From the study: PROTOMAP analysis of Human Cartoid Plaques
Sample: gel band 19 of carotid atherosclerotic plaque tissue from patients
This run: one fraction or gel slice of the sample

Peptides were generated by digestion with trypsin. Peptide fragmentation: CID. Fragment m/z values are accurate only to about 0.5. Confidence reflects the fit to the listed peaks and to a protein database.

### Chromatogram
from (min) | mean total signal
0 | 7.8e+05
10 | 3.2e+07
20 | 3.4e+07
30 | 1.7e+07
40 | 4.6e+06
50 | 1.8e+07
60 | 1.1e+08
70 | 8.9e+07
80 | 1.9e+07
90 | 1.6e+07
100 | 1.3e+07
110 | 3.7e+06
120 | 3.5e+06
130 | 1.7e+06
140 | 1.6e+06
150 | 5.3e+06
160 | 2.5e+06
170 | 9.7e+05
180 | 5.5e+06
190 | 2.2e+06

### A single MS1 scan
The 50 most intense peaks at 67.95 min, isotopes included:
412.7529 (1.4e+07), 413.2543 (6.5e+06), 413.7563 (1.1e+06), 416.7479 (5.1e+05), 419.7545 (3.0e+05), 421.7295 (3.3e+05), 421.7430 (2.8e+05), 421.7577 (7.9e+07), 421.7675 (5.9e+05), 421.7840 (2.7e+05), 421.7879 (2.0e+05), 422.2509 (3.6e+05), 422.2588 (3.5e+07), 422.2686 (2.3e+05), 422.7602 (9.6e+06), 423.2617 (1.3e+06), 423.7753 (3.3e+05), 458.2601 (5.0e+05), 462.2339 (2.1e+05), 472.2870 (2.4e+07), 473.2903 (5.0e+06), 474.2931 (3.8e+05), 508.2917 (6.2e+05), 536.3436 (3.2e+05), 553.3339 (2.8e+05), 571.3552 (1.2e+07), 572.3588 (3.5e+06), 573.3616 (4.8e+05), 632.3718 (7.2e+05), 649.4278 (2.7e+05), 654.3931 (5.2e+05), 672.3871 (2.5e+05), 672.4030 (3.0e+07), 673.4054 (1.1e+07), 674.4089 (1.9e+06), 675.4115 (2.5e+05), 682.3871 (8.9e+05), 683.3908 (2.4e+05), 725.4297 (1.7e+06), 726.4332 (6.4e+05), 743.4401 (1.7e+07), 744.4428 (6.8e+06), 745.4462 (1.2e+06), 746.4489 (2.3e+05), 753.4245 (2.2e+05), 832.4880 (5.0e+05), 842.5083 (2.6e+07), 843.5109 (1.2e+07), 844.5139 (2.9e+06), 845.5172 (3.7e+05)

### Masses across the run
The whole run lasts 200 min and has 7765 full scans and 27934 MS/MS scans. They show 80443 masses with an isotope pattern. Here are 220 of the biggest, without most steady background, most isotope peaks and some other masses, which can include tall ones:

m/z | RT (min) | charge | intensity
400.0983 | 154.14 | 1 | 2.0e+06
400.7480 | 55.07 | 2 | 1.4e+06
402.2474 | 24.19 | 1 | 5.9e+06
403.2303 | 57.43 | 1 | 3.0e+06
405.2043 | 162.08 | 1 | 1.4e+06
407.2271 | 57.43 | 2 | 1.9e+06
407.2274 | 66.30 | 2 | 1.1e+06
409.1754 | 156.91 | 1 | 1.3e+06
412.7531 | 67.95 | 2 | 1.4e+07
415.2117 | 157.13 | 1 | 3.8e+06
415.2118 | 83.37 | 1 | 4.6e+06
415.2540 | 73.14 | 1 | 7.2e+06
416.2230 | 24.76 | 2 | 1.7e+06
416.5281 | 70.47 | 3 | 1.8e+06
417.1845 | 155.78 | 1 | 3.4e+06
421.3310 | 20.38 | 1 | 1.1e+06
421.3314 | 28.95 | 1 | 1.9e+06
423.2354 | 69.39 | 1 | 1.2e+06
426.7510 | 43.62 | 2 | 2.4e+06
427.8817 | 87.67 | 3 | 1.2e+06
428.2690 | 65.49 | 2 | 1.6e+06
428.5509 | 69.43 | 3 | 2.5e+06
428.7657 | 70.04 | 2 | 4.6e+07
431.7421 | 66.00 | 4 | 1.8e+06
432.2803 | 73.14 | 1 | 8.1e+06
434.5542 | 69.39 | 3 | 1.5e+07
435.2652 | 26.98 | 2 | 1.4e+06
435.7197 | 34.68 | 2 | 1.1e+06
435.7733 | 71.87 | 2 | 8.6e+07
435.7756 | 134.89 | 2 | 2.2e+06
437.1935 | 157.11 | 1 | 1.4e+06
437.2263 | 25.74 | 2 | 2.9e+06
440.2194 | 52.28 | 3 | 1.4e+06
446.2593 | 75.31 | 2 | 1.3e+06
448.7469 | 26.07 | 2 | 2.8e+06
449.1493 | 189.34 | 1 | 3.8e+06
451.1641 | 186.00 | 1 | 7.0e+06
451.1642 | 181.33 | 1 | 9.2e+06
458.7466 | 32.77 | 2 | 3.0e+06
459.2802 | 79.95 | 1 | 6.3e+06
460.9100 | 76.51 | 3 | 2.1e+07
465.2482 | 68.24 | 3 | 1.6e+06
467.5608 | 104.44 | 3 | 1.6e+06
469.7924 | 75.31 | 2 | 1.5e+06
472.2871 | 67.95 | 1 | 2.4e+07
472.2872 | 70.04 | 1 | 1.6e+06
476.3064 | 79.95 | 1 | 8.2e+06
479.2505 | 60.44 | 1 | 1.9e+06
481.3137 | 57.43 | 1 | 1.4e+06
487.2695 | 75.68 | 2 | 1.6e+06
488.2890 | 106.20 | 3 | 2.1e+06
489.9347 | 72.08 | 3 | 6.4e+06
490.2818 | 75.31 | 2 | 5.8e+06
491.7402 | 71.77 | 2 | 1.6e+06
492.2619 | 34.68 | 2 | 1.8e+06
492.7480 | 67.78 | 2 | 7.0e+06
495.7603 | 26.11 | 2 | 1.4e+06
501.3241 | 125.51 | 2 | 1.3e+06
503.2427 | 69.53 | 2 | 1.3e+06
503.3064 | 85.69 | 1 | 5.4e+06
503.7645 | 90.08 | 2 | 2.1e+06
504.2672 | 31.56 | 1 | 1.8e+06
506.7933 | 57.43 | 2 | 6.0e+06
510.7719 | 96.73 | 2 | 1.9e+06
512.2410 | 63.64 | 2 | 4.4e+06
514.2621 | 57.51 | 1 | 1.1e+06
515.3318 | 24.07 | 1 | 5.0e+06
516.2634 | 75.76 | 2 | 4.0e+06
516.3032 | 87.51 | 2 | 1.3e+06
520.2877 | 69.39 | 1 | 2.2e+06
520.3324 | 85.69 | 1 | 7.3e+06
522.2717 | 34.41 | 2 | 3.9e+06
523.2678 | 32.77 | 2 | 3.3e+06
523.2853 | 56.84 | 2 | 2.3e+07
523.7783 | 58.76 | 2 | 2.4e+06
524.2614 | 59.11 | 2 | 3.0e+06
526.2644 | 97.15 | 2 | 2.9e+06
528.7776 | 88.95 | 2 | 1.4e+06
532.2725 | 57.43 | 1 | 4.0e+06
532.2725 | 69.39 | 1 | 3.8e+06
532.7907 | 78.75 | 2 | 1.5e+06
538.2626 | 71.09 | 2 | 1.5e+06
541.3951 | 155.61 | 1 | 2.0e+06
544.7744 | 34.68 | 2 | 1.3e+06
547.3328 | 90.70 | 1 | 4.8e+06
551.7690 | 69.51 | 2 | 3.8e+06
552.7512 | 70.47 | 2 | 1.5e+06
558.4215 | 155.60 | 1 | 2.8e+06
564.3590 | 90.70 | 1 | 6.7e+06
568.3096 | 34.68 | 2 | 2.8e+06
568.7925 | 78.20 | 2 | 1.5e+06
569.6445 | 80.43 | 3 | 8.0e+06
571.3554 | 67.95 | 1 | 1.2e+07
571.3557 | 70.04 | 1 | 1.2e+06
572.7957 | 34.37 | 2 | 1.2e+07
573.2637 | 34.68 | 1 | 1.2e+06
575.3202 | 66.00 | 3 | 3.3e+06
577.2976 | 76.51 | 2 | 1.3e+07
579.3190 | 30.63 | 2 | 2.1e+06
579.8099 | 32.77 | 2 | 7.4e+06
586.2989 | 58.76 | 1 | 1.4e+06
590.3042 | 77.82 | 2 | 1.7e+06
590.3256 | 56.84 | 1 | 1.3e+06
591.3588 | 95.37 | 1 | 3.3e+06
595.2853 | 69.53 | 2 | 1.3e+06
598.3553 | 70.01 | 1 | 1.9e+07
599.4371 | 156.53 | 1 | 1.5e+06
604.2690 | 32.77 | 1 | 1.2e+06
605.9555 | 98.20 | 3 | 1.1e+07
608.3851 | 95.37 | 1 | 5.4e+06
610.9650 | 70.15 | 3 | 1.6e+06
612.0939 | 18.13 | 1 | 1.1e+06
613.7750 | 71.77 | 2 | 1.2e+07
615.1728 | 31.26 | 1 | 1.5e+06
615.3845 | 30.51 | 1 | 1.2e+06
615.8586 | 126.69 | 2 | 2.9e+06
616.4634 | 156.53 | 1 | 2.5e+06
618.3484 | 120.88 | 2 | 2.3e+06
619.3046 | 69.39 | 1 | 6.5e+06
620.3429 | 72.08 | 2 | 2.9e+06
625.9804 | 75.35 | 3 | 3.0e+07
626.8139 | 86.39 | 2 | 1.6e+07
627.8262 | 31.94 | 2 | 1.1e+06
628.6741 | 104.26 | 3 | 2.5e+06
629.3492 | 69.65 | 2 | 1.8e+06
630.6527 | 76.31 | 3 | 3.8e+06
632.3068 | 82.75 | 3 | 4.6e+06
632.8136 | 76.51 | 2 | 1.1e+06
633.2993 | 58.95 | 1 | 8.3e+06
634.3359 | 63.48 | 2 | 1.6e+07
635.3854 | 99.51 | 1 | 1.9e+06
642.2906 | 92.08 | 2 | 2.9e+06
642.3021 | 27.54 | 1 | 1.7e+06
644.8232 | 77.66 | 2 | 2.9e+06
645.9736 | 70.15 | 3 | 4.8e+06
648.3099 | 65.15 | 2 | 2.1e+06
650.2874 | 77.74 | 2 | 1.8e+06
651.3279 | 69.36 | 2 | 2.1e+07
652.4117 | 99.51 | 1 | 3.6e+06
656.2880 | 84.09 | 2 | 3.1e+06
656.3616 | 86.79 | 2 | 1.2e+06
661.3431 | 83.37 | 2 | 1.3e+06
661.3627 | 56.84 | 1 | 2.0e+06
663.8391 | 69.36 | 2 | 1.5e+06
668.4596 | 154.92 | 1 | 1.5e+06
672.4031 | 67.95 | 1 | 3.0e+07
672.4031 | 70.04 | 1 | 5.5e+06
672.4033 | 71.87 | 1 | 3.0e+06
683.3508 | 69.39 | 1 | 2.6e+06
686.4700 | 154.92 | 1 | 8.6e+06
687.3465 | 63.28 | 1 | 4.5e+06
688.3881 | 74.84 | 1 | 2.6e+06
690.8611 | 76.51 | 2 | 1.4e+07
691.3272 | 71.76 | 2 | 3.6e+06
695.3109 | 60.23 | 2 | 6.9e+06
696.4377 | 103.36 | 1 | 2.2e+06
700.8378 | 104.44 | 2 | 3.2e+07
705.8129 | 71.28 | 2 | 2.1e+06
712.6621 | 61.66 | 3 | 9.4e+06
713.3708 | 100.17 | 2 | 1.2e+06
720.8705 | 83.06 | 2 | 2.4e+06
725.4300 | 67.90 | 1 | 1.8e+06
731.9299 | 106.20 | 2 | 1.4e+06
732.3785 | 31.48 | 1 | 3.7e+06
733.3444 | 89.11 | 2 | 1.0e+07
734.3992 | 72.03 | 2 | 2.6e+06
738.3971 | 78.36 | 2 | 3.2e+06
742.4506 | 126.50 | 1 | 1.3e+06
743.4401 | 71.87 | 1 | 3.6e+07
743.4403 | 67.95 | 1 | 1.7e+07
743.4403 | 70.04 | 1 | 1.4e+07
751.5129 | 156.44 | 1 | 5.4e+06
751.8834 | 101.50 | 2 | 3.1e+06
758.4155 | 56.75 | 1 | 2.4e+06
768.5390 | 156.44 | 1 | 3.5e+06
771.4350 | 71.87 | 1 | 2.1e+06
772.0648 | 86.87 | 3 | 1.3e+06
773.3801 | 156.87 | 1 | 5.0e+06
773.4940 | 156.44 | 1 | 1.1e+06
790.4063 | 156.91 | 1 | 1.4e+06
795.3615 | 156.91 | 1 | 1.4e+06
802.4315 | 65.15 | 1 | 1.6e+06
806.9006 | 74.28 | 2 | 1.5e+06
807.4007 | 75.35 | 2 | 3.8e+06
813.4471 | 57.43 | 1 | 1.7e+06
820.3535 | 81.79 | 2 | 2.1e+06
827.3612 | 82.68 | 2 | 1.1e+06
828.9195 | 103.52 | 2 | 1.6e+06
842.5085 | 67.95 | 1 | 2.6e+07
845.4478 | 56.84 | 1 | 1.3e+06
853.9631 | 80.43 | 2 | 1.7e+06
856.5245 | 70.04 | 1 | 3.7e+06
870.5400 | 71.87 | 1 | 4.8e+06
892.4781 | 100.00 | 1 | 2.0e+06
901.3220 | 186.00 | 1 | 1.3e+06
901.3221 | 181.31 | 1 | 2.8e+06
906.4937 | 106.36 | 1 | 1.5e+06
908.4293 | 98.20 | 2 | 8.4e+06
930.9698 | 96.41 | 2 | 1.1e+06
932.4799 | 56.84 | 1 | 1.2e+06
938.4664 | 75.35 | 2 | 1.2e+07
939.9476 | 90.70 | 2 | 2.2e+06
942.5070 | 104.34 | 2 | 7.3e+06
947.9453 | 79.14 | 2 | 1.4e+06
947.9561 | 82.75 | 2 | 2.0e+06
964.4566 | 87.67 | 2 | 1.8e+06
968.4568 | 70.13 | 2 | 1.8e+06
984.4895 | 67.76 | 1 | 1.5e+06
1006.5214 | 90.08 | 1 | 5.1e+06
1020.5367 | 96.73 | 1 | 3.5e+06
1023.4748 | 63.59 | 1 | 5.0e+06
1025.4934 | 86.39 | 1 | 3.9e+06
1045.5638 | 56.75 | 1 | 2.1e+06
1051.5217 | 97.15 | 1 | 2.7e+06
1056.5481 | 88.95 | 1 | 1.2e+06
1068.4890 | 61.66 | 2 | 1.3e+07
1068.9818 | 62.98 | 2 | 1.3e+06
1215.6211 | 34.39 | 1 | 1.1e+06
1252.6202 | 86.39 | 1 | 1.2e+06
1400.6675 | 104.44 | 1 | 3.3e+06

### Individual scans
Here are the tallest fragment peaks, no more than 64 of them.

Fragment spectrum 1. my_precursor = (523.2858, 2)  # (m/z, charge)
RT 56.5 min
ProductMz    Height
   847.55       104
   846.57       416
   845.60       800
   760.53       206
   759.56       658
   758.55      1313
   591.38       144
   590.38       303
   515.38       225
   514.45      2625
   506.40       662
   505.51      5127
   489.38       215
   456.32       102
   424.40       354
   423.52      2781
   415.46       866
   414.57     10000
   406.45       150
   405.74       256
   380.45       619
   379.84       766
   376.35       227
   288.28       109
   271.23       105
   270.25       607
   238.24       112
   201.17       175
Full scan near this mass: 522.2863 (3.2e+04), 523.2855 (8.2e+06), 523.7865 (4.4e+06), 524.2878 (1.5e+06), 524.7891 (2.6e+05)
Fragment annotation: 376.35 is y3, 489.38 is y4, 590.38 is y5, 758.55 is y7, 379.84 is y7^2, 845.60 is y8, 423.52 is y8^2, 288.28 is b3, 456.32 is b5, 414.57 is y8-H2O^2, 270.25 is b3-H2O, 514.45 is parent-H2O^2, 591.38 is y5 13C, 759.56 is y7 13C, 846.57 is y8 13C
Assignment: LSSPATLNSR
Probability: 99%

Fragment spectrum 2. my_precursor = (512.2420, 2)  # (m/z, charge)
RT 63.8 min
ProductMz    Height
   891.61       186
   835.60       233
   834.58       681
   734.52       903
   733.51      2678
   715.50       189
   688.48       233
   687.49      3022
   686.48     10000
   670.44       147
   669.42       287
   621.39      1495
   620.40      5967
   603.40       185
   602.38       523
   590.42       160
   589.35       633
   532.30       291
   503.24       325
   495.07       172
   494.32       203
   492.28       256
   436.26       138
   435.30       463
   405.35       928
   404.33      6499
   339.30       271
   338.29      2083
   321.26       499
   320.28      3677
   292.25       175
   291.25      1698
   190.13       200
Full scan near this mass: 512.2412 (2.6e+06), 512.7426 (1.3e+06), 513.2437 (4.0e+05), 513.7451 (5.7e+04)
Fragment annotation: 338.29 is y2, 435.30 is y3, 492.28 is y4, 834.58 is y7, 190.13 is b1, 532.30 is b4, 589.35 is b5, 686.48 is b6, 320.28 is y2-H2O, 669.42 is b6-NH3, 291.25 is a2, 503.24 is parent-H2O^2, 436.26 is y3 13C, 590.42 is b5 13C, 670.44 is b6-NH3 13C, 687.49 is b6 13C, 835.60 is y7 13C
Assignment: (+42.01)-M(+15.99)EGRGPYR
Probability: 85%
Competing matches: something else, 15%

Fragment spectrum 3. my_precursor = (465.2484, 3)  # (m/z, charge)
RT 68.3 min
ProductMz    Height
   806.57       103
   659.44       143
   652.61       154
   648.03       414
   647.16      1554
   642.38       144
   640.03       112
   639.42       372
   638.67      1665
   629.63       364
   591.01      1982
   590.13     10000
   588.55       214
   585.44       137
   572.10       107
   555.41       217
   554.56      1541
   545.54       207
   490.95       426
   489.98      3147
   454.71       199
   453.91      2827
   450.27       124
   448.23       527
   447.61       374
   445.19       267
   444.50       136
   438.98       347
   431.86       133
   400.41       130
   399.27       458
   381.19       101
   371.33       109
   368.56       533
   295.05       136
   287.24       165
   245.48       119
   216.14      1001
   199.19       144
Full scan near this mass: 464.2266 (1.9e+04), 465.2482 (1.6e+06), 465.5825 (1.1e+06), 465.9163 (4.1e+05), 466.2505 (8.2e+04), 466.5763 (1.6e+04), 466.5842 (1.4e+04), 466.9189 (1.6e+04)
Fragment annotation: 588.55 is y5, 368.56 is y6^2, 489.98 is y8^2, 554.56 is y9^2, 590.13 is y10^2, 647.16 is y11^2, 216.14 is b2, 545.54 is y9-H2O^2, 399.27 is b4-NH3, 400.41 is b4-NH3 13C
Assignment: TNAENEFVTIKK
Probability: 99%

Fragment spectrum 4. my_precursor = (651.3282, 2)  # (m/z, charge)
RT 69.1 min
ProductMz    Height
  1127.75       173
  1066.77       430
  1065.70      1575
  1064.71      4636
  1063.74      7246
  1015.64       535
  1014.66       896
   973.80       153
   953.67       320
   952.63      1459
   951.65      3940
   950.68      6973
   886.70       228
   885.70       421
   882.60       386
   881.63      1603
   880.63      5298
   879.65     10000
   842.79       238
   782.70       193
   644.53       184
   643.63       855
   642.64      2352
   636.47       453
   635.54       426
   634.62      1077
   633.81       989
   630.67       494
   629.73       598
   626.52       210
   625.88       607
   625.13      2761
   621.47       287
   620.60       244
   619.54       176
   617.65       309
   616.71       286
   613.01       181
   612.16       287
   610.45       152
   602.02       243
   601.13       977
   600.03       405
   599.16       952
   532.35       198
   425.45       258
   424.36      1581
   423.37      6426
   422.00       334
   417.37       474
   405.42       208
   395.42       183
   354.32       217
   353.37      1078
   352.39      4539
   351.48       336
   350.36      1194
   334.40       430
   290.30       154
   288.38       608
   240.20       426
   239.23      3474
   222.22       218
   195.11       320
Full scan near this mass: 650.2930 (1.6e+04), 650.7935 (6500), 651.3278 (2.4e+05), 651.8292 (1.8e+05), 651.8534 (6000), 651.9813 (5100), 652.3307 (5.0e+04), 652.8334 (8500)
Fragment annotation: 288.38 is y2, 417.37 is y3, 532.35 is y4, 879.65 is y7, 950.68 is y8, 1063.74 is y9, 601.13 is y10^2, 239.23 is b2, 352.39 is b3, 423.37 is b4, 885.70 is b8, 1014.66 is b9, 1127.75 is b10, 222.22 is b2-NH3, 334.40 is b3-H2O, 405.42 is b4-H2O, 395.42 is a4, 642.64 is parent-H2O^2, 353.37 is b3 13C, 424.36 is b4 13C, 880.63 is y7 13C, 886.70 is b8 13C, 951.65 is y8 13C, 1015.64 is b9 13C, 1064.71 is y9 13C
Assignment: THLAPYSDELR
Probability: 99%

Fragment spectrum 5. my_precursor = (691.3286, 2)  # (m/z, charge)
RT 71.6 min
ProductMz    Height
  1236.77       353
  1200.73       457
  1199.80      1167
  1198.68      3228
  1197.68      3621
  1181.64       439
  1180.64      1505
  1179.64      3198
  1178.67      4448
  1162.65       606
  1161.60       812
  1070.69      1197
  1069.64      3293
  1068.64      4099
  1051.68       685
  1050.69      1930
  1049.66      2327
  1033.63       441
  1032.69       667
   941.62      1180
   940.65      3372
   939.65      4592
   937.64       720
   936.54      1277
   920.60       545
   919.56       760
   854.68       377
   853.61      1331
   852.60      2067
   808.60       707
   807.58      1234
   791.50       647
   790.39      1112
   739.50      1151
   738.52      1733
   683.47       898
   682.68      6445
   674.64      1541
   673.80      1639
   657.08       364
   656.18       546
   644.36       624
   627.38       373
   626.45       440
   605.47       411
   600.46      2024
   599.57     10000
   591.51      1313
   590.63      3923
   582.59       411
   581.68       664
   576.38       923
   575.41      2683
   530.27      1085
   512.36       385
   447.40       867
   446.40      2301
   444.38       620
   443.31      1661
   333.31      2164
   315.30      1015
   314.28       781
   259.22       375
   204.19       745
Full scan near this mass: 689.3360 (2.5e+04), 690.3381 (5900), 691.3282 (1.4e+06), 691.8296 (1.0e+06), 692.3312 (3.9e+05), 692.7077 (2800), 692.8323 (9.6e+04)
Fragment annotation: 204.19 is y2, 333.31 is y3, 446.40 is y4, 575.41 is y5, 738.52 is y6, 852.60 is y7, 939.65 is y8, 1068.64 is y9, 1197.68 is y10, 599.57 is y10^2, 656.18 is y11^2, 314.28 is b3, 443.31 is b4, 530.27 is b5, 644.36 is b6, 807.58 is b7, 936.54 is b8, 1049.66 is b9, 1178.67 is b10, 315.30 is y3-H2O, 512.36 is b5-H2O, 626.45 is b6-H2O, 790.39 is b7-NH3, 919.56 is b8-NH3, 1032.69 is b9-NH3, 1161.60 is b10-NH3, 682.68 is parent-H2O^2, 444.38 is b4 13C, 447.40 is y4 13C, 576.38 is y5 13C, 791.50 is b7-NH3 13C, 808.60 is b7 13C, 853.61 is y7 13C, 920.60 is b8-NH3 13C, 937.64 is b8 13C, 940.65 is y8 13C, 1033.63 is b9-NH3 13C, 1050.69 is b9 13C, 1069.64 is y9 13C, 1162.65 is b10-NH3 13C, 1179.64 is b10 13C, 1198.68 is y10 13C
Assignment: ALEESNYELEGK
Probability: 99%

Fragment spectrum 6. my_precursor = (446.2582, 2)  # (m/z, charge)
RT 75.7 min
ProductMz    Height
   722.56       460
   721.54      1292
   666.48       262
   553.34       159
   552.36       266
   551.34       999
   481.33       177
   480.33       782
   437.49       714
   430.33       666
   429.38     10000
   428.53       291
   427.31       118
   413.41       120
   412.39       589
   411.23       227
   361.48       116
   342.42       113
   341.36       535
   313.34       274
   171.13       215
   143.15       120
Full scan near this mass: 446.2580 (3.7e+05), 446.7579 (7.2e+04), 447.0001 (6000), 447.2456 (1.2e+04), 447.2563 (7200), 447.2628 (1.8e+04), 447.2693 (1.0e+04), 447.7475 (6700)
Fragment annotation: 480.33 is y4, 551.34 is y5, 721.54 is y7, 171.13 is b2, 341.36 is b4, 412.39 is b5, 313.34 is a4, 437.49 is parent-H2O^2, 413.41 is b5 13C, 481.33 is y4 13C, 722.56 is y7 13C
Assignment: AVGLAGTFR
Probability: 99%

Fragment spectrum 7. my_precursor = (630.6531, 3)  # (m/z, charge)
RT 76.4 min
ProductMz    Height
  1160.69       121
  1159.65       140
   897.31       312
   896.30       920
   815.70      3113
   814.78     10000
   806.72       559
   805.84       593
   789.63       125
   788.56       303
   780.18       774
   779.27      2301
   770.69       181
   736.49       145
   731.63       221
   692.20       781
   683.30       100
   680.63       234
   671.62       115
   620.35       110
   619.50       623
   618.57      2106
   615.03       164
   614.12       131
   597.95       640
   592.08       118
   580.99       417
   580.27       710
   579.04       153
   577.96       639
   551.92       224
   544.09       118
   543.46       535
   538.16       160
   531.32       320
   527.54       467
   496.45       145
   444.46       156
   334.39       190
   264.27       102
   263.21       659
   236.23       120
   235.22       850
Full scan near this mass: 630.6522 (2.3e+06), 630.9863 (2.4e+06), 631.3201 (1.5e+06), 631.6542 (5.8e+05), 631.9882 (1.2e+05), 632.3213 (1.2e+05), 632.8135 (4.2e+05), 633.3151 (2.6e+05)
Fragment annotation: 531.32 is y5, 618.57 is y6, 731.63 is y7, 788.56 is y8, 527.54 is y10^2, 577.96 is y11^2, 692.20 is y13^2, 779.27 is y14^2, 814.78 is y15^2, 896.30 is y16^2, 597.95 is y16^3, 263.21 is b2, 551.92 is b9^2, 1159.65 is b10, 580.27 is b10^2, 680.63 is b12^2, 235.22 is a2, 619.50 is y6 13C, 789.63 is y8 13C, 1160.69 is b10 13C
Assignment: VYAC(+71.04)EVTHQGLSSPVTK
Probability: 90%

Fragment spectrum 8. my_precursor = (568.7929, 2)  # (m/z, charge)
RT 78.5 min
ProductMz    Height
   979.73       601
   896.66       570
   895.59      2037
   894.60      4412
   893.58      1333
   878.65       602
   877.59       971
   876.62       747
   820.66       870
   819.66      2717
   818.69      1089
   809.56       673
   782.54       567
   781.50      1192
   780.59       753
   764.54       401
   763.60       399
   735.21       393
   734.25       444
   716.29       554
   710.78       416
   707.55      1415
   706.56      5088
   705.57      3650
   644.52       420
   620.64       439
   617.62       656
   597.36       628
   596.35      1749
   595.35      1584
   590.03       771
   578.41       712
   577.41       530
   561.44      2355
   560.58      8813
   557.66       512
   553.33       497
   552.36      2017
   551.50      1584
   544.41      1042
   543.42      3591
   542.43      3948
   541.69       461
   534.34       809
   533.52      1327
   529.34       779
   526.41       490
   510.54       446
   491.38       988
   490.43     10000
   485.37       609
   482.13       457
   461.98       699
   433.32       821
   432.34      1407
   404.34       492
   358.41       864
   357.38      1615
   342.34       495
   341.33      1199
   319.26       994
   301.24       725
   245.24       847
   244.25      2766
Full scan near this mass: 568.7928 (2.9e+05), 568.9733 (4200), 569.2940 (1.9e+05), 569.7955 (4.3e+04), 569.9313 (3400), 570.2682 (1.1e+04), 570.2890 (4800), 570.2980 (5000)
Fragment annotation: 244.25 is y2, 357.38 is y3, 485.37 is y4, 542.43 is y5, 705.57 is y6, 818.69 is y7, 533.52 is y9^2, 319.26 is b3, 432.34 is b4, 595.35 is b5, 780.59 is b7, 893.58 is b8, 301.24 is b3-H2O, 577.41 is b5-H2O, 876.62 is b8-NH3, 404.34 is a4
Assignment: ASC(+57.02)LYGQLPK
Probability: 99%

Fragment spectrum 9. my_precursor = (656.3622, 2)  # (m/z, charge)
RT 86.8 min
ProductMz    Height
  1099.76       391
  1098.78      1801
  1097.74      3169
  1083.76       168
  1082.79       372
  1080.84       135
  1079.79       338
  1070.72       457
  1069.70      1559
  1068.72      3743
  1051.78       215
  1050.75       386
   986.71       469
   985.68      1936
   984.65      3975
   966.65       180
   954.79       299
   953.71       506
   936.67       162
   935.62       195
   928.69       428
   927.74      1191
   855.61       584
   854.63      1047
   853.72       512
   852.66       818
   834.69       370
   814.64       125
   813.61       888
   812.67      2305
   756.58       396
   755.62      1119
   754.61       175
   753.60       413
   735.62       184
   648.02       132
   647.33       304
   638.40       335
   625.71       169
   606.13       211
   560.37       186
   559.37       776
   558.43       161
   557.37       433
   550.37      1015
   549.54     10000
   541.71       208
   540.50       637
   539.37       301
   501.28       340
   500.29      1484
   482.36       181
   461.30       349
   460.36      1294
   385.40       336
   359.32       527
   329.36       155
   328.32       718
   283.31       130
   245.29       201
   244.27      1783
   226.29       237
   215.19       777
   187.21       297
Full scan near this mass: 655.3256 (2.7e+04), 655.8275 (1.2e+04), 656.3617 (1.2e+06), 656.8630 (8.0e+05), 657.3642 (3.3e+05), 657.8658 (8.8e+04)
Fragment annotation: 244.27 is y2, 359.32 is y3, 460.36 is y4, 559.37 is y5, 755.62 is y7, 812.67 is y8, 927.74 is y9, 984.65 is y10, 1097.74 is y11, 549.54 is y11^2, 606.13 is y12^2, 215.19 is b2, 328.32 is b3, 385.40 is b4, 500.29 is b5, 557.37 is b6, 753.60 is b8, 852.66 is b9, 953.71 is b10, 1068.72 is b11, 226.29 is y2-H2O, 966.65 is y10-H2O, 1079.79 is y11-H2O, 482.36 is b5-H2O, 539.37 is b6-H2O, 834.69 is b9-H2O, 935.62 is b10-H2O, 1050.75 is b11-H2O, 187.21 is a2, 461.30 is y4 13C, 501.28 is b5 13C, 558.43 is b6 13C, 560.37 is y5 13C, 754.61 is b8 13C, 756.58 is y7 13C, 813.61 is y8 13C, 853.72 is b9 13C, 928.69 is y9 13C, 954.79 is b10 13C, 985.68 is y10 13C, 1051.78 is b11-H2O 13C, 1069.70 is b11 13C, 1080.84 is y11-H2O 13C, 1098.78 is y11 13C
Assignment: TLLGDGPVVTDPK
Probability: 99%

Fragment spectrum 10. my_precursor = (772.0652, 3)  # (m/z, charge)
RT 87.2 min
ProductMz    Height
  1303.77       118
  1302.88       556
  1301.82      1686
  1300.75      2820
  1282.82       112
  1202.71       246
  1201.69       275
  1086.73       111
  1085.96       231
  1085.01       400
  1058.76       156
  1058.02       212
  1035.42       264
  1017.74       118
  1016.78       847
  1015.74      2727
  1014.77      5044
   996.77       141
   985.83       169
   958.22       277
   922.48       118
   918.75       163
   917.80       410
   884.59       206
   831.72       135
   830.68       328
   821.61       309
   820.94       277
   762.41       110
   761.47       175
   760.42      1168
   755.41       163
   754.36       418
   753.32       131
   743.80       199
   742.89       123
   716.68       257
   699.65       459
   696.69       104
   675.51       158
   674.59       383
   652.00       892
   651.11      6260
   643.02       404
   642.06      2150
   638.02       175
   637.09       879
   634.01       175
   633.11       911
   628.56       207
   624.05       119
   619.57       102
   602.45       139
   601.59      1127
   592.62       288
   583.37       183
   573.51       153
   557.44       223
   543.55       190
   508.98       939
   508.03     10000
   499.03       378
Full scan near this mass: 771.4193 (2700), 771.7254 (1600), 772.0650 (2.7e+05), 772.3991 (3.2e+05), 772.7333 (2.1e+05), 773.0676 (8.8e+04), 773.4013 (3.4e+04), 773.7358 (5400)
Fragment annotation: 674.59 is y6, 830.68 is y8, 917.80 is y9, 1014.77 is y10, 508.03 is y10^2, 557.44 is y11^2, 884.59 is b9, 1201.69 is b12, 601.59 is b12^2, 1300.75 is b13, 651.11 is b13^2, 1035.42 is b21^2, 642.06 is b13-H2O^2, 633.11 is y19-H2O^3 or y19-NH3^3, 675.51 is y6 13C, 831.72 is y8 13C, 918.75 is y9 13C, 1015.74 is y10 13C, 1202.71 is b12 13C, 1301.82 is b13 13C
Assignment: VTTVASHTSDSDVPSGVTEVVVK
Probability: 99%

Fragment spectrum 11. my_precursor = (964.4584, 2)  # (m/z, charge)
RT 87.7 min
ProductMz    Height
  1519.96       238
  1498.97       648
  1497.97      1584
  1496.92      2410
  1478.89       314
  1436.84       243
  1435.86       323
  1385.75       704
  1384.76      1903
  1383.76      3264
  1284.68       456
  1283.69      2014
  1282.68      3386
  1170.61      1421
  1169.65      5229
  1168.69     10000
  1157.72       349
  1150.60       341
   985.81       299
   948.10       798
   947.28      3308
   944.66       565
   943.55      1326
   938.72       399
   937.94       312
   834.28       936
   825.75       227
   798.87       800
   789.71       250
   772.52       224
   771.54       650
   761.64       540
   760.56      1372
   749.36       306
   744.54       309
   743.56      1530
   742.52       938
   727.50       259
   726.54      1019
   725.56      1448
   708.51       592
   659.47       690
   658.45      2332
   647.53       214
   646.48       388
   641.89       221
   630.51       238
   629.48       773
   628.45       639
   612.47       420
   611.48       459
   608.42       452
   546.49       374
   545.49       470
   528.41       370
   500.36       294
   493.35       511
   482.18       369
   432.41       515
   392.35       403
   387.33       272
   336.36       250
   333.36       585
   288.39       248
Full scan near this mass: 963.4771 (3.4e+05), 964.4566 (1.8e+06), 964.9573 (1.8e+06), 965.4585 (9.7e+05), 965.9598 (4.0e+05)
Fragment annotation: 392.35 is y4, 493.35 is y5, 608.42 is y6, 771.54 is y7, 943.55 is y9, 1168.69 is y11, 1282.68 is y12, 641.89 is y12^2, 1383.76 is y13, 1496.92 is y14, 798.87 is y15^2, 834.28 is y16^2, 333.36 is b3, 432.41 is b4, 545.49 is b5, 646.48 is b6, 760.56 is b7, 1157.72 is b11, 1435.86 is b13, 288.39 is y3-NH3, 1150.60 is y11-H2O, 1478.89 is y14-H2O, 528.41 is b5-NH3, 628.45 is b6-H2O, 629.48 is b6-NH3, 742.52 is b7-H2O, 743.56 is b7-NH3, 1519.96 is b14-NH3, 630.51 is b6-NH3 13C, 647.53 is b6 13C, 744.54 is b7-NH3 13C, 761.64 is b7 13C, 772.52 is y7 13C, 944.66 is y9 13C, 1169.65 is y11 13C, 1283.69 is y12 13C, 1384.76 is y13 13C, 1436.84 is b13 13C, 1497.97 is y14 13C
Assignment: FNAVLTNPQGDYDTSTGK
Probability: 99%

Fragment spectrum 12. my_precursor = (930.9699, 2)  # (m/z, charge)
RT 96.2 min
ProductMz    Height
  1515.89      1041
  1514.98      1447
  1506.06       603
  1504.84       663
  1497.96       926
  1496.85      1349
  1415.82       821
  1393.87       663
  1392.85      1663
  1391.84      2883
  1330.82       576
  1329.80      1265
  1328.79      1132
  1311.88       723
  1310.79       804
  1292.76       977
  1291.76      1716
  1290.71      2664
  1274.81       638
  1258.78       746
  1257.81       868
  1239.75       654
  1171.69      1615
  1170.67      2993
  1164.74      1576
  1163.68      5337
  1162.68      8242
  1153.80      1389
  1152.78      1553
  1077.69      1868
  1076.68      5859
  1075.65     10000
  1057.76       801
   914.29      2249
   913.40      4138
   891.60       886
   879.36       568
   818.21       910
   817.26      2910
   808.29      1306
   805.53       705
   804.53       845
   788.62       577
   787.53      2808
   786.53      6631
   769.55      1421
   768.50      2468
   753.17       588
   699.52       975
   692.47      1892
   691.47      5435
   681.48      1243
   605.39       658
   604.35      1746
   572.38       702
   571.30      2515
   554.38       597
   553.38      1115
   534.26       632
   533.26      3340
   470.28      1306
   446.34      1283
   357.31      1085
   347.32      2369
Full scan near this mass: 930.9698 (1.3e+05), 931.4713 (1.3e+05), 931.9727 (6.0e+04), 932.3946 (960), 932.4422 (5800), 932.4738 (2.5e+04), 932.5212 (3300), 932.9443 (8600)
Fragment annotation: 347.32 is y3, 446.34 is y4, 533.26 is y5, 604.35 is y6, 691.47 is y7, 804.53 is y8, 891.60 is y9, 1075.65 is y11, 1162.68 is y12, 1290.71 is y13, 1391.84 is y14, 1504.84 is y15, 753.17 is y15^2, 817.26 is y16^2, 357.31 is b3, 470.28 is b4, 571.30 is b5, 699.52 is b6, 786.53 is b7, 1170.67 is b11, 1257.81 is b12, 1328.79 is b13, 1415.82 is b14, 1514.98 is b15, 553.38 is b5-H2O, 681.48 is b6-H2O, 768.50 is b7-H2O, 1152.78 is b11-H2O, 1239.75 is b12-H2O, 1310.79 is b13-H2O, 1496.85 is b15-H2O, 534.26 is y5 13C, 572.38 is b5 13C, 605.39 is y6 13C, 692.47 is y7 13C, 1076.68 is y11 13C, 1153.80 is b11-H2O 13C, 1163.68 is y12 13C, 1171.69 is b11 13C, 1258.78 is b12 13C, 1291.76 is y13 13C, 1392.85 is y14 13C, 1497.96 is b15-H2O 13C, 1515.89 is b15 13C
Assignment: DIQLTQSPSSLSASVGDR
Probability: 99%

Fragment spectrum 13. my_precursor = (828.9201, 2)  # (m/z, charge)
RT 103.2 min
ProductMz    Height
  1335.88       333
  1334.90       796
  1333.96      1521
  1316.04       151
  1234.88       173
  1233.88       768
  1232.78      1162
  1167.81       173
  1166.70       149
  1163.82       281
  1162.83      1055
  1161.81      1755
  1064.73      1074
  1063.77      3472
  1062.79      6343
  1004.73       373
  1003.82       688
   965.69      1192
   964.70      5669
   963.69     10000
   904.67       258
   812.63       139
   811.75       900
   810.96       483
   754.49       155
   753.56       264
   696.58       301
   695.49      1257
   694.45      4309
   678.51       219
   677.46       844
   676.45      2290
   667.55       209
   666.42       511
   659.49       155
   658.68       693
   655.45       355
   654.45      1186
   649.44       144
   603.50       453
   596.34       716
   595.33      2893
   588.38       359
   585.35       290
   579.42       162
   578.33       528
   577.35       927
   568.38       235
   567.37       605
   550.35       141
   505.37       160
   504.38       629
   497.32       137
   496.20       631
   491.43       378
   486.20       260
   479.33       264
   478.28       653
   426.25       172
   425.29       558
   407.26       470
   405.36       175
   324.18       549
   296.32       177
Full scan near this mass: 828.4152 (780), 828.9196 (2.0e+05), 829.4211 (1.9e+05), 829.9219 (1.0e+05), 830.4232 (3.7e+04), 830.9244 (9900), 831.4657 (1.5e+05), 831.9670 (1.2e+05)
Fragment annotation: 491.43 is y5, 654.45 is y6, 753.56 is y7, 963.69 is y9, 1062.79 is y10, 1161.81 is y11, 1232.78 is y12, 1333.96 is y13, 324.18 is b2, 425.29 is b3, 496.20 is b4, 595.33 is b5, 694.45 is b6, 904.67 is b8, 1003.82 is b9, 1166.70 is b10, 407.26 is b3-H2O, 478.28 is b4-H2O, 577.35 is b5-H2O, 676.45 is b6-H2O, 567.37 is a5, 666.42 is a6, 426.25 is b3 13C, 479.33 is b4-H2O 13C, 497.32 is b4 13C, 596.34 is b5 13C, 655.45 is y6 13C, 677.46 is b6-H2O 13C, 695.49 is b6 13C, 754.49 is y7 13C, 964.70 is y9 13C, 1004.73 is b9 13C, 1063.77 is y10 13C, 1162.83 is y11 13C, 1233.88 is y12 13C, 1334.90 is y13 13C
Assignment: C(+57.02)YTAVVPLVYGGETK
Probability: 99%

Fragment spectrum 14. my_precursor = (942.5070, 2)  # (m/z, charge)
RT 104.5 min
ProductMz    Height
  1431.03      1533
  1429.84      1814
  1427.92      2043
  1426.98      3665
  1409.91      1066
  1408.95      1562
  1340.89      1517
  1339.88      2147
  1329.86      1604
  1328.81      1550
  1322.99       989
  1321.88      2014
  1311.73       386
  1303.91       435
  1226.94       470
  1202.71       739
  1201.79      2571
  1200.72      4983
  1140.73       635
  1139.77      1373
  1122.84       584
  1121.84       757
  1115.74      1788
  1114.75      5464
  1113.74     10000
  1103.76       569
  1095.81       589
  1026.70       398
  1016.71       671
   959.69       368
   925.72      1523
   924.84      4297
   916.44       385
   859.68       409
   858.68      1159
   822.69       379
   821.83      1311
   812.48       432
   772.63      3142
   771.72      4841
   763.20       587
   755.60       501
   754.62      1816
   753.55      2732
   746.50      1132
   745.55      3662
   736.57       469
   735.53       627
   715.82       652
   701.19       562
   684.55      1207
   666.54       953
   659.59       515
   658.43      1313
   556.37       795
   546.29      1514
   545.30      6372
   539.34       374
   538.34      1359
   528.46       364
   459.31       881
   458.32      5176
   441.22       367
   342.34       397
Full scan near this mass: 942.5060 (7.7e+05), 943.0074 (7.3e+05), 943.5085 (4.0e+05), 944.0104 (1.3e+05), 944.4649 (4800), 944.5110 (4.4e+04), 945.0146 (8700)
Fragment annotation: 458.32 is y4, 545.30 is y5, 658.43 is y6, 745.55 is y7, 858.68 is y8, 959.69 is y9, 1016.71 is y10, 1113.74 is y11, 1200.72 is y12, 1328.81 is y13, 1429.84 is y14, 821.83 is y16^2, 342.34 is b3, 556.37 is b5, 684.55 is b6, 1026.70 is b10, 1139.77 is b11, 1226.94 is b12, 1339.88 is b13, 1426.98 is b14, 1095.81 is y11-H2O, 1311.73 is y13-NH3, 538.34 is b5-H2O, 666.54 is b6-H2O, 753.55 is b7-H2O, 1121.84 is b11-H2O, 1321.88 is b13-H2O, 1408.95 is b14-H2O, 528.46 is a5, 459.31 is y4 13C, 539.34 is b5-H2O 13C, 546.29 is y5 13C, 659.59 is y6 13C, 746.50 is y7 13C, 859.68 is y8 13C, 1114.75 is y11 13C, 1140.73 is b11 13C, 1201.79 is y12 13C, 1322.99 is b13-H2O 13C, 1329.86 is y13 13C, 1340.89 is b13 13C, 1427.92 is b14 13C, 1431.03 is y14 13C
Assignment: EIVLTQSPGTLSLSPGER
Probability: 99%

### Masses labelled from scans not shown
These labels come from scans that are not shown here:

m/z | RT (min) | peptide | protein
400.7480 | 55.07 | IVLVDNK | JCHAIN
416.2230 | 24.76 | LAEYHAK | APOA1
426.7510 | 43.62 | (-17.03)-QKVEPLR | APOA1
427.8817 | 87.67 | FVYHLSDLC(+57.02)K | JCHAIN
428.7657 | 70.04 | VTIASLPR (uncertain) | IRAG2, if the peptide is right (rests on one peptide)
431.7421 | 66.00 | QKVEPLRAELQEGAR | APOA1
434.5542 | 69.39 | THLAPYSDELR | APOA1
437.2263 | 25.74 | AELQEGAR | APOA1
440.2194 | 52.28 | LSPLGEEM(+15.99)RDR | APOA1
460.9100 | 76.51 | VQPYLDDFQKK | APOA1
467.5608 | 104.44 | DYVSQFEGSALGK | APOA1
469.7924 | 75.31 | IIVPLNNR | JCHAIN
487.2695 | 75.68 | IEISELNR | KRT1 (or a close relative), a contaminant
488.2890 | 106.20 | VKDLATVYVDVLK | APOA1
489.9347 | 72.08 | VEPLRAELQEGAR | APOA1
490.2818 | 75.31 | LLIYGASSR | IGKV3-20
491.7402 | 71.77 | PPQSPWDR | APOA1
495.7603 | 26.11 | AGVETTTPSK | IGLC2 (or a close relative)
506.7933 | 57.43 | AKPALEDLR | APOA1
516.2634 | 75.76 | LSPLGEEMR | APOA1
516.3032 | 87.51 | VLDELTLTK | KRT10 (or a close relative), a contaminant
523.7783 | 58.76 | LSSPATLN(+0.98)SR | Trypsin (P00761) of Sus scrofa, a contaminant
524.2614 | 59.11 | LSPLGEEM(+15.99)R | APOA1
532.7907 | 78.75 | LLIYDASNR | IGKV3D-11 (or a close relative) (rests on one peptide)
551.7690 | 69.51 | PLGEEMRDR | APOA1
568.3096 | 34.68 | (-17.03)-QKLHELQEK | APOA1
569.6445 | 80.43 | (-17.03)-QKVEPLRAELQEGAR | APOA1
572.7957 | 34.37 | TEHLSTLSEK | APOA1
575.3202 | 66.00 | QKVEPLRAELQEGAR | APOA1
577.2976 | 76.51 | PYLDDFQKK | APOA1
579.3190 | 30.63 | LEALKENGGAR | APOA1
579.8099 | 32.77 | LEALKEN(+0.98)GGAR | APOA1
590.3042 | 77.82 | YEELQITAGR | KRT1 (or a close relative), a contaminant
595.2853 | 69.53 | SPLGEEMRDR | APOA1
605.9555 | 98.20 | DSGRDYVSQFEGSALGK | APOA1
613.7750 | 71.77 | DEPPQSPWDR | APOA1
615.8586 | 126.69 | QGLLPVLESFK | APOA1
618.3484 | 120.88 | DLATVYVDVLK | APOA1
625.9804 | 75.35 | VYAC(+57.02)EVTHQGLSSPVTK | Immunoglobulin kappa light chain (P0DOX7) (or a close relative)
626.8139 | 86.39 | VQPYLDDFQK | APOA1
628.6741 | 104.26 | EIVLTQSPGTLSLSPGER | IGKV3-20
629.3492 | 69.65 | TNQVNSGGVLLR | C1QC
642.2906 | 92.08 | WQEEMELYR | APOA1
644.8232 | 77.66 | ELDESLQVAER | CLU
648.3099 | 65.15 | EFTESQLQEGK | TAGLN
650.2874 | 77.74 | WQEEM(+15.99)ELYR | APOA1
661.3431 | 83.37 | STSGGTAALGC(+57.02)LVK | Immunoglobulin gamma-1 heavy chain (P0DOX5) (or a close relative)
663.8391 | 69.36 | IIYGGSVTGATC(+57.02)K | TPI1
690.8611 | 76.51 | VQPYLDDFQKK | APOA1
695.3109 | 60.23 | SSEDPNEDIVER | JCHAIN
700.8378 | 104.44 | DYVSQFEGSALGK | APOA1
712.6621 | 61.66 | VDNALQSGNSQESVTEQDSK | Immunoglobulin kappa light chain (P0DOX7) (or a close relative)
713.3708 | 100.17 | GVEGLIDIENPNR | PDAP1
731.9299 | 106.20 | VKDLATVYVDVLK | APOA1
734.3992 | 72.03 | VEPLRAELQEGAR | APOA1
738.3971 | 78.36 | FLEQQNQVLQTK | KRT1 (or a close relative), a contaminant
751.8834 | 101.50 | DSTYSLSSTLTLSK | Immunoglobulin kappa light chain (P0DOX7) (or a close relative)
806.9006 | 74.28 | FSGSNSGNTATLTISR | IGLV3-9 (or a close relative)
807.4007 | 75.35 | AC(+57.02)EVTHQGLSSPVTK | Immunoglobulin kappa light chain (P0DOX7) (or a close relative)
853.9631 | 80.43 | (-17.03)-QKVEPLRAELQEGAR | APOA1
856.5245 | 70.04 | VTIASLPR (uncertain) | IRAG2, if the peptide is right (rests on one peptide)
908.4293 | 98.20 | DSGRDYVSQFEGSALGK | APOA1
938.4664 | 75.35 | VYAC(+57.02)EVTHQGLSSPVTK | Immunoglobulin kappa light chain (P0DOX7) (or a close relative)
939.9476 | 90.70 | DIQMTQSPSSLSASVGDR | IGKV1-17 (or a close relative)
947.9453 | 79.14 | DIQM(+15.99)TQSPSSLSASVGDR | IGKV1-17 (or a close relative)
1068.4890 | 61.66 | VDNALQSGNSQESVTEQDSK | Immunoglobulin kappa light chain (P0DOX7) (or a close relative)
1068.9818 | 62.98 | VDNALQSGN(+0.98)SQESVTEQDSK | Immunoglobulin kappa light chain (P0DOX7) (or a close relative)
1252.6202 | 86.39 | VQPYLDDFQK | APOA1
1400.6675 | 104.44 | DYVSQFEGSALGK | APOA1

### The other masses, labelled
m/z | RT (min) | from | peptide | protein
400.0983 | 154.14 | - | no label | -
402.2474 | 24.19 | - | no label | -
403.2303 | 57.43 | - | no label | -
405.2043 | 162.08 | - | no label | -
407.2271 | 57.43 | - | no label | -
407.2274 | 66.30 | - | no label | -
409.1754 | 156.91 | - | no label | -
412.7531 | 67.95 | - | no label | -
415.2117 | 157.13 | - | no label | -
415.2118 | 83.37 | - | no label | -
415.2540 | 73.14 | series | likely a PEG-type polymer or detergent, one of a series with steps of C2H4O | -
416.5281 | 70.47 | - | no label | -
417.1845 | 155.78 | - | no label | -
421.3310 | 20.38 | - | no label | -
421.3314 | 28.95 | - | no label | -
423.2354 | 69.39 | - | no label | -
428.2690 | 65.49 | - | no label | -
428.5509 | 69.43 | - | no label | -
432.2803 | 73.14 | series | likely a PEG-type polymer or detergent, one of a series with steps of C2H4O | -
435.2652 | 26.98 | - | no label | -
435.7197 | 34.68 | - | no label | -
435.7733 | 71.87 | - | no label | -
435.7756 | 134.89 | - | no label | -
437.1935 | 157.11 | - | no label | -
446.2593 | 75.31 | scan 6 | AVGLAGTFR | COL18A1
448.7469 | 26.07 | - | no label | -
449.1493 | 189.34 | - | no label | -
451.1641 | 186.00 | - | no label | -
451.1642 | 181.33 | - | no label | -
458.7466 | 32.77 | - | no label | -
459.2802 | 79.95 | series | likely a PEG-type polymer or detergent, one of a series with steps of C2H4O | -
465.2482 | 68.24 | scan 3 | TNAENEFVTIKK | KRT1 (or a close relative), a contaminant
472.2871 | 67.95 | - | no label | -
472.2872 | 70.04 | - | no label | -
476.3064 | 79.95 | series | likely a PEG-type polymer or detergent, one of a series with steps of C2H4O | -
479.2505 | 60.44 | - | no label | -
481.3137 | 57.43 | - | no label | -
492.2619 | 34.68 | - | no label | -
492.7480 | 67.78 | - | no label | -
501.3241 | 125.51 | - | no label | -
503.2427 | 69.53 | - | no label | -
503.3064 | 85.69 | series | likely a PEG-type polymer or detergent, one of a series with steps of C2H4O | -
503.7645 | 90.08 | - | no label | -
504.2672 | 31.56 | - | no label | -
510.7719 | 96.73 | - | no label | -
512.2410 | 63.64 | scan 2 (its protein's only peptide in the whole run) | (+42.01)-M(+15.99)EGRGPYR | TNIP1 (rests on one peptide)
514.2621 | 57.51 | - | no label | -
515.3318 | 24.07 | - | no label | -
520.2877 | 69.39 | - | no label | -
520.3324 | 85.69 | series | likely a PEG-type polymer or detergent, one of a series with steps of C2H4O | -
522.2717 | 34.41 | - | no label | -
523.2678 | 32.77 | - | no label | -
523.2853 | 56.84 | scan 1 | LSSPATLNSR | Trypsin (P00761) of Sus scrofa, a contaminant
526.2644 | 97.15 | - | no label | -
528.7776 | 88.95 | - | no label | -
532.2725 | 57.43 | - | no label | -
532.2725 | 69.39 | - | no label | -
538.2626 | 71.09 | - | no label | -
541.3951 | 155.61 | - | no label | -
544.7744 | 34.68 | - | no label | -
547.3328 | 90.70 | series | likely a PEG-type polymer or detergent, one of a series with steps of C2H4O | -
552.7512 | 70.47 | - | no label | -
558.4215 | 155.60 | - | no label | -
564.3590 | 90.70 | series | likely a PEG-type polymer or detergent, one of a series with steps of C2H4O | -
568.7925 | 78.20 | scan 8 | ASC(+57.02)LYGQLPK | GSTP1
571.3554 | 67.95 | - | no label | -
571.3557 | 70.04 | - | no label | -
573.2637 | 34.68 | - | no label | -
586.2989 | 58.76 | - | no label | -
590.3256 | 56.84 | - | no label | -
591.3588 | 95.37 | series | likely a PEG-type polymer or detergent, one of a series with steps of C2H4O | -
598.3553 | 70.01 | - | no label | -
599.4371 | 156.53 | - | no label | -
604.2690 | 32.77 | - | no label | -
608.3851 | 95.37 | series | likely a PEG-type polymer or detergent, one of a series with steps of C2H4O | -
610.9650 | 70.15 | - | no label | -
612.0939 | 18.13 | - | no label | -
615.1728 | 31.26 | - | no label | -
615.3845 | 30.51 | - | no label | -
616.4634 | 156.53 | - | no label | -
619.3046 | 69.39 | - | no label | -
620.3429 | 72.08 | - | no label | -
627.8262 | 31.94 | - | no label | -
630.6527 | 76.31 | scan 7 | VYAC(+71.04)EVTHQGLSSPVTK | Immunoglobulin kappa light chain (P0DOX7) (or a close relative)
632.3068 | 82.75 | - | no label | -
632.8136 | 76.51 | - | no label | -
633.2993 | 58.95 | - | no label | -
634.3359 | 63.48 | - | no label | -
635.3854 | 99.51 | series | likely a PEG-type polymer or detergent, one of a series with steps of C2H4O | -
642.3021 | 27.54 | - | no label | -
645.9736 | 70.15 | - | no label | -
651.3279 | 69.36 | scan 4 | THLAPYSDELR | APOA1
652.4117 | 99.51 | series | likely a PEG-type polymer or detergent, one of a series with steps of C2H4O | -
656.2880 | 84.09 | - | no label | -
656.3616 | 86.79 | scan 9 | TLLGDGPVVTDPK | ARHGDIB
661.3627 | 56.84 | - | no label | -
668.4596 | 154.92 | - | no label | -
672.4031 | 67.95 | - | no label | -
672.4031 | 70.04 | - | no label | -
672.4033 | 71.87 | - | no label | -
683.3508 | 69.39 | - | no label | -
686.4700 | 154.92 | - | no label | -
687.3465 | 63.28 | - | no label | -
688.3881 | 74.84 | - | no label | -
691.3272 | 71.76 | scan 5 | ALEESNYELEGK | KRT10 (or a close relative), a contaminant
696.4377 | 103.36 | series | likely a PEG-type polymer or detergent, one of a series with steps of C2H4O | -
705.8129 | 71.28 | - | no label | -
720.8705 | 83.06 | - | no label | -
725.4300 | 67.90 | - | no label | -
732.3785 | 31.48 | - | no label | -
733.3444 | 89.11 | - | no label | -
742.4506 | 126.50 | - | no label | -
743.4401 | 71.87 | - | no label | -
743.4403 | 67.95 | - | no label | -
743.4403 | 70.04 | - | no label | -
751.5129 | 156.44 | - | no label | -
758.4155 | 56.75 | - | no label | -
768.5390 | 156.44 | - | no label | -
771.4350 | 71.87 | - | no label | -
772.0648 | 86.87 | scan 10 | VTTVASHTSDSDVPSGVTEVVVK | CLU
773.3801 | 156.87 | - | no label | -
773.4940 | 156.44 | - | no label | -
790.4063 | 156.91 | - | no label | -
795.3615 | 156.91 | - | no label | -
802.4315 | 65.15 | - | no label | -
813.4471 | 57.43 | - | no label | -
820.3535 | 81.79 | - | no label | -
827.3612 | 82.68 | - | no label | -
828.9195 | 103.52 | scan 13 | C(+57.02)YTAVVPLVYGGETK | JCHAIN
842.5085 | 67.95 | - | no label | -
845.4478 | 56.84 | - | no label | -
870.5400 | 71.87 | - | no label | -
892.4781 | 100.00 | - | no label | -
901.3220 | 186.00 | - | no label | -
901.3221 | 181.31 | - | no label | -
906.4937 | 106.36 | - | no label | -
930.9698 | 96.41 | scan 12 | DIQLTQSPSSLSASVGDR | IGKV1-37
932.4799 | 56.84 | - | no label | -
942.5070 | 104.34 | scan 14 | EIVLTQSPGTLSLSPGER | IGKV3-20
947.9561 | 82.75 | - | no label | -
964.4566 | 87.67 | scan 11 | FNAVLTNPQGDYDTSTGK | C1QC
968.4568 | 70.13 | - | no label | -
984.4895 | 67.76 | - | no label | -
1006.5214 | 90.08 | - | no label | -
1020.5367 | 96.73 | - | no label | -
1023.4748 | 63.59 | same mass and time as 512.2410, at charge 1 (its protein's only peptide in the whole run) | (+42.01)-M(+15.99)EGRGPYR | TNIP1 (rests on one peptide)
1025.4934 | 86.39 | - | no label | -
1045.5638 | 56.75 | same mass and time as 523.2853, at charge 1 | LSSPATLNSR | Trypsin (P00761) of Sus scrofa, a contaminant
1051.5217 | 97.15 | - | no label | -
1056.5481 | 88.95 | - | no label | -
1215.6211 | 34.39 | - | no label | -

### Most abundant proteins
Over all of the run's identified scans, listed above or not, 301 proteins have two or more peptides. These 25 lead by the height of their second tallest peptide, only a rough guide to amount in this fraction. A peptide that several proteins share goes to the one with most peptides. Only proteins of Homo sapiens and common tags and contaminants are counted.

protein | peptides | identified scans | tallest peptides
Apolipoprotein A-I (APOA1, P02647) | 64 | 694 | 3.2e+07 2.7e+07 2.1e+07
Trypsin (P00761, Sus scrofa), a common contaminant | 22 | 123 | 7.9e+07 2.3e+07 6.5e+05
Immunoglobulin kappa light chain (P0DOX7) | 36 | 514 | 3.0e+07 1.3e+07 3.8e+06
Immunoglobulin kappa variable 3-20 (IGKV3-20, P01619) | 8 | 37 | 7.3e+06 5.8e+06 1.8e+06
Clusterin (CLU, P10909) | 18 | 51 | 2.9e+06 2.2e+06 1.3e+06
Albumin (ALB, P02768) | 32 | 166 | 3.2e+06 2.0e+06 7.4e+05
Complement C1q subcomponent subunit C (C1QC, P02747) | 5 | 24 | 1.8e+06 1.8e+06 1.1e+06
Keratin, type II cytoskeletal 1 (KRT1, P04264), a common contaminant | 33 | 243 | 3.2e+06 1.7e+06 1.6e+06
Immunoglobulin J chain (JCHAIN, P01591) | 13 | 79 | 6.9e+06 1.6e+06 1.5e+06
Keratin, type I cytoskeletal 10 (KRT10, P13645), a common contaminant | 31 | 125 | 3.6e+06 1.3e+06 1.1e+06
Collagen alpha-1(XVIII) chain (COL18A1, P39060) | 11 | 23 | 2.5e+06 1.3e+06 9.5e+05
Transgelin (TAGLN, Q01995) | 13 | 82 | 2.1e+06 1.2e+06 8.6e+05
Immunoglobulin gamma-1 heavy chain (P0DOX5) | 6 | 17 | 1.3e+06 9.6e+05 2.0e+05
28 kDa heat- and acid-stable phosphoprotein (PDAP1, Q13442) | 7 | 31 | 1.2e+06 9.5e+05 7.4e+05
Insulin-like growth factor-binding protein 7 (IGFBP7, Q16270) | 10 | 31 | 8.4e+05 7.6e+05 3.2e+05
Keratin, type I cytoskeletal 9 (KRT9, P35527), a common contaminant | 19 | 60 | 1.0e+06 7.2e+05 3.1e+05
Lumican (LUM, P51884) | 9 | 24 | 8.3e+05 6.2e+05 3.0e+05
Glyceraldehyde-3-phosphate dehydrogenase (GAPDH, P04406) | 5 | 19 | 8.2e+05 5.2e+05 4.9e+05
Serum amyloid P-component (APCS, P02743) | 6 | 19 | 5.8e+05 5.0e+05 3.8e+05
Actin, cytoplasmic 1 (ACTB, P60709) | 14 | 67 | 5.3e+05 4.9e+05 4.3e+05
Myosin light polypeptide 6 (MYL6, P60660) | 8 | 26 | 2.0e+06 4.9e+05 3.4e+05
Haptoglobin (HP, P00738) | 16 | 36 | 6.5e+05 4.5e+05 1.9e+05
Glutathione peroxidase 3 (GPX3, P22352) | 5 | 22 | 5.0e+05 4.4e+05 1.0e+05
Actin, alpha skeletal muscle (ACTA1, P68133) (or a close relative) | 3 | 13 | 6.8e+05 4.4e+05 7.0e+04
Keratin, type II cytoskeletal 2 epidermal (KRT2, P35908), a common contaminant | 26 | 73 | 7.0e+05 4.2e+05 4.2e+05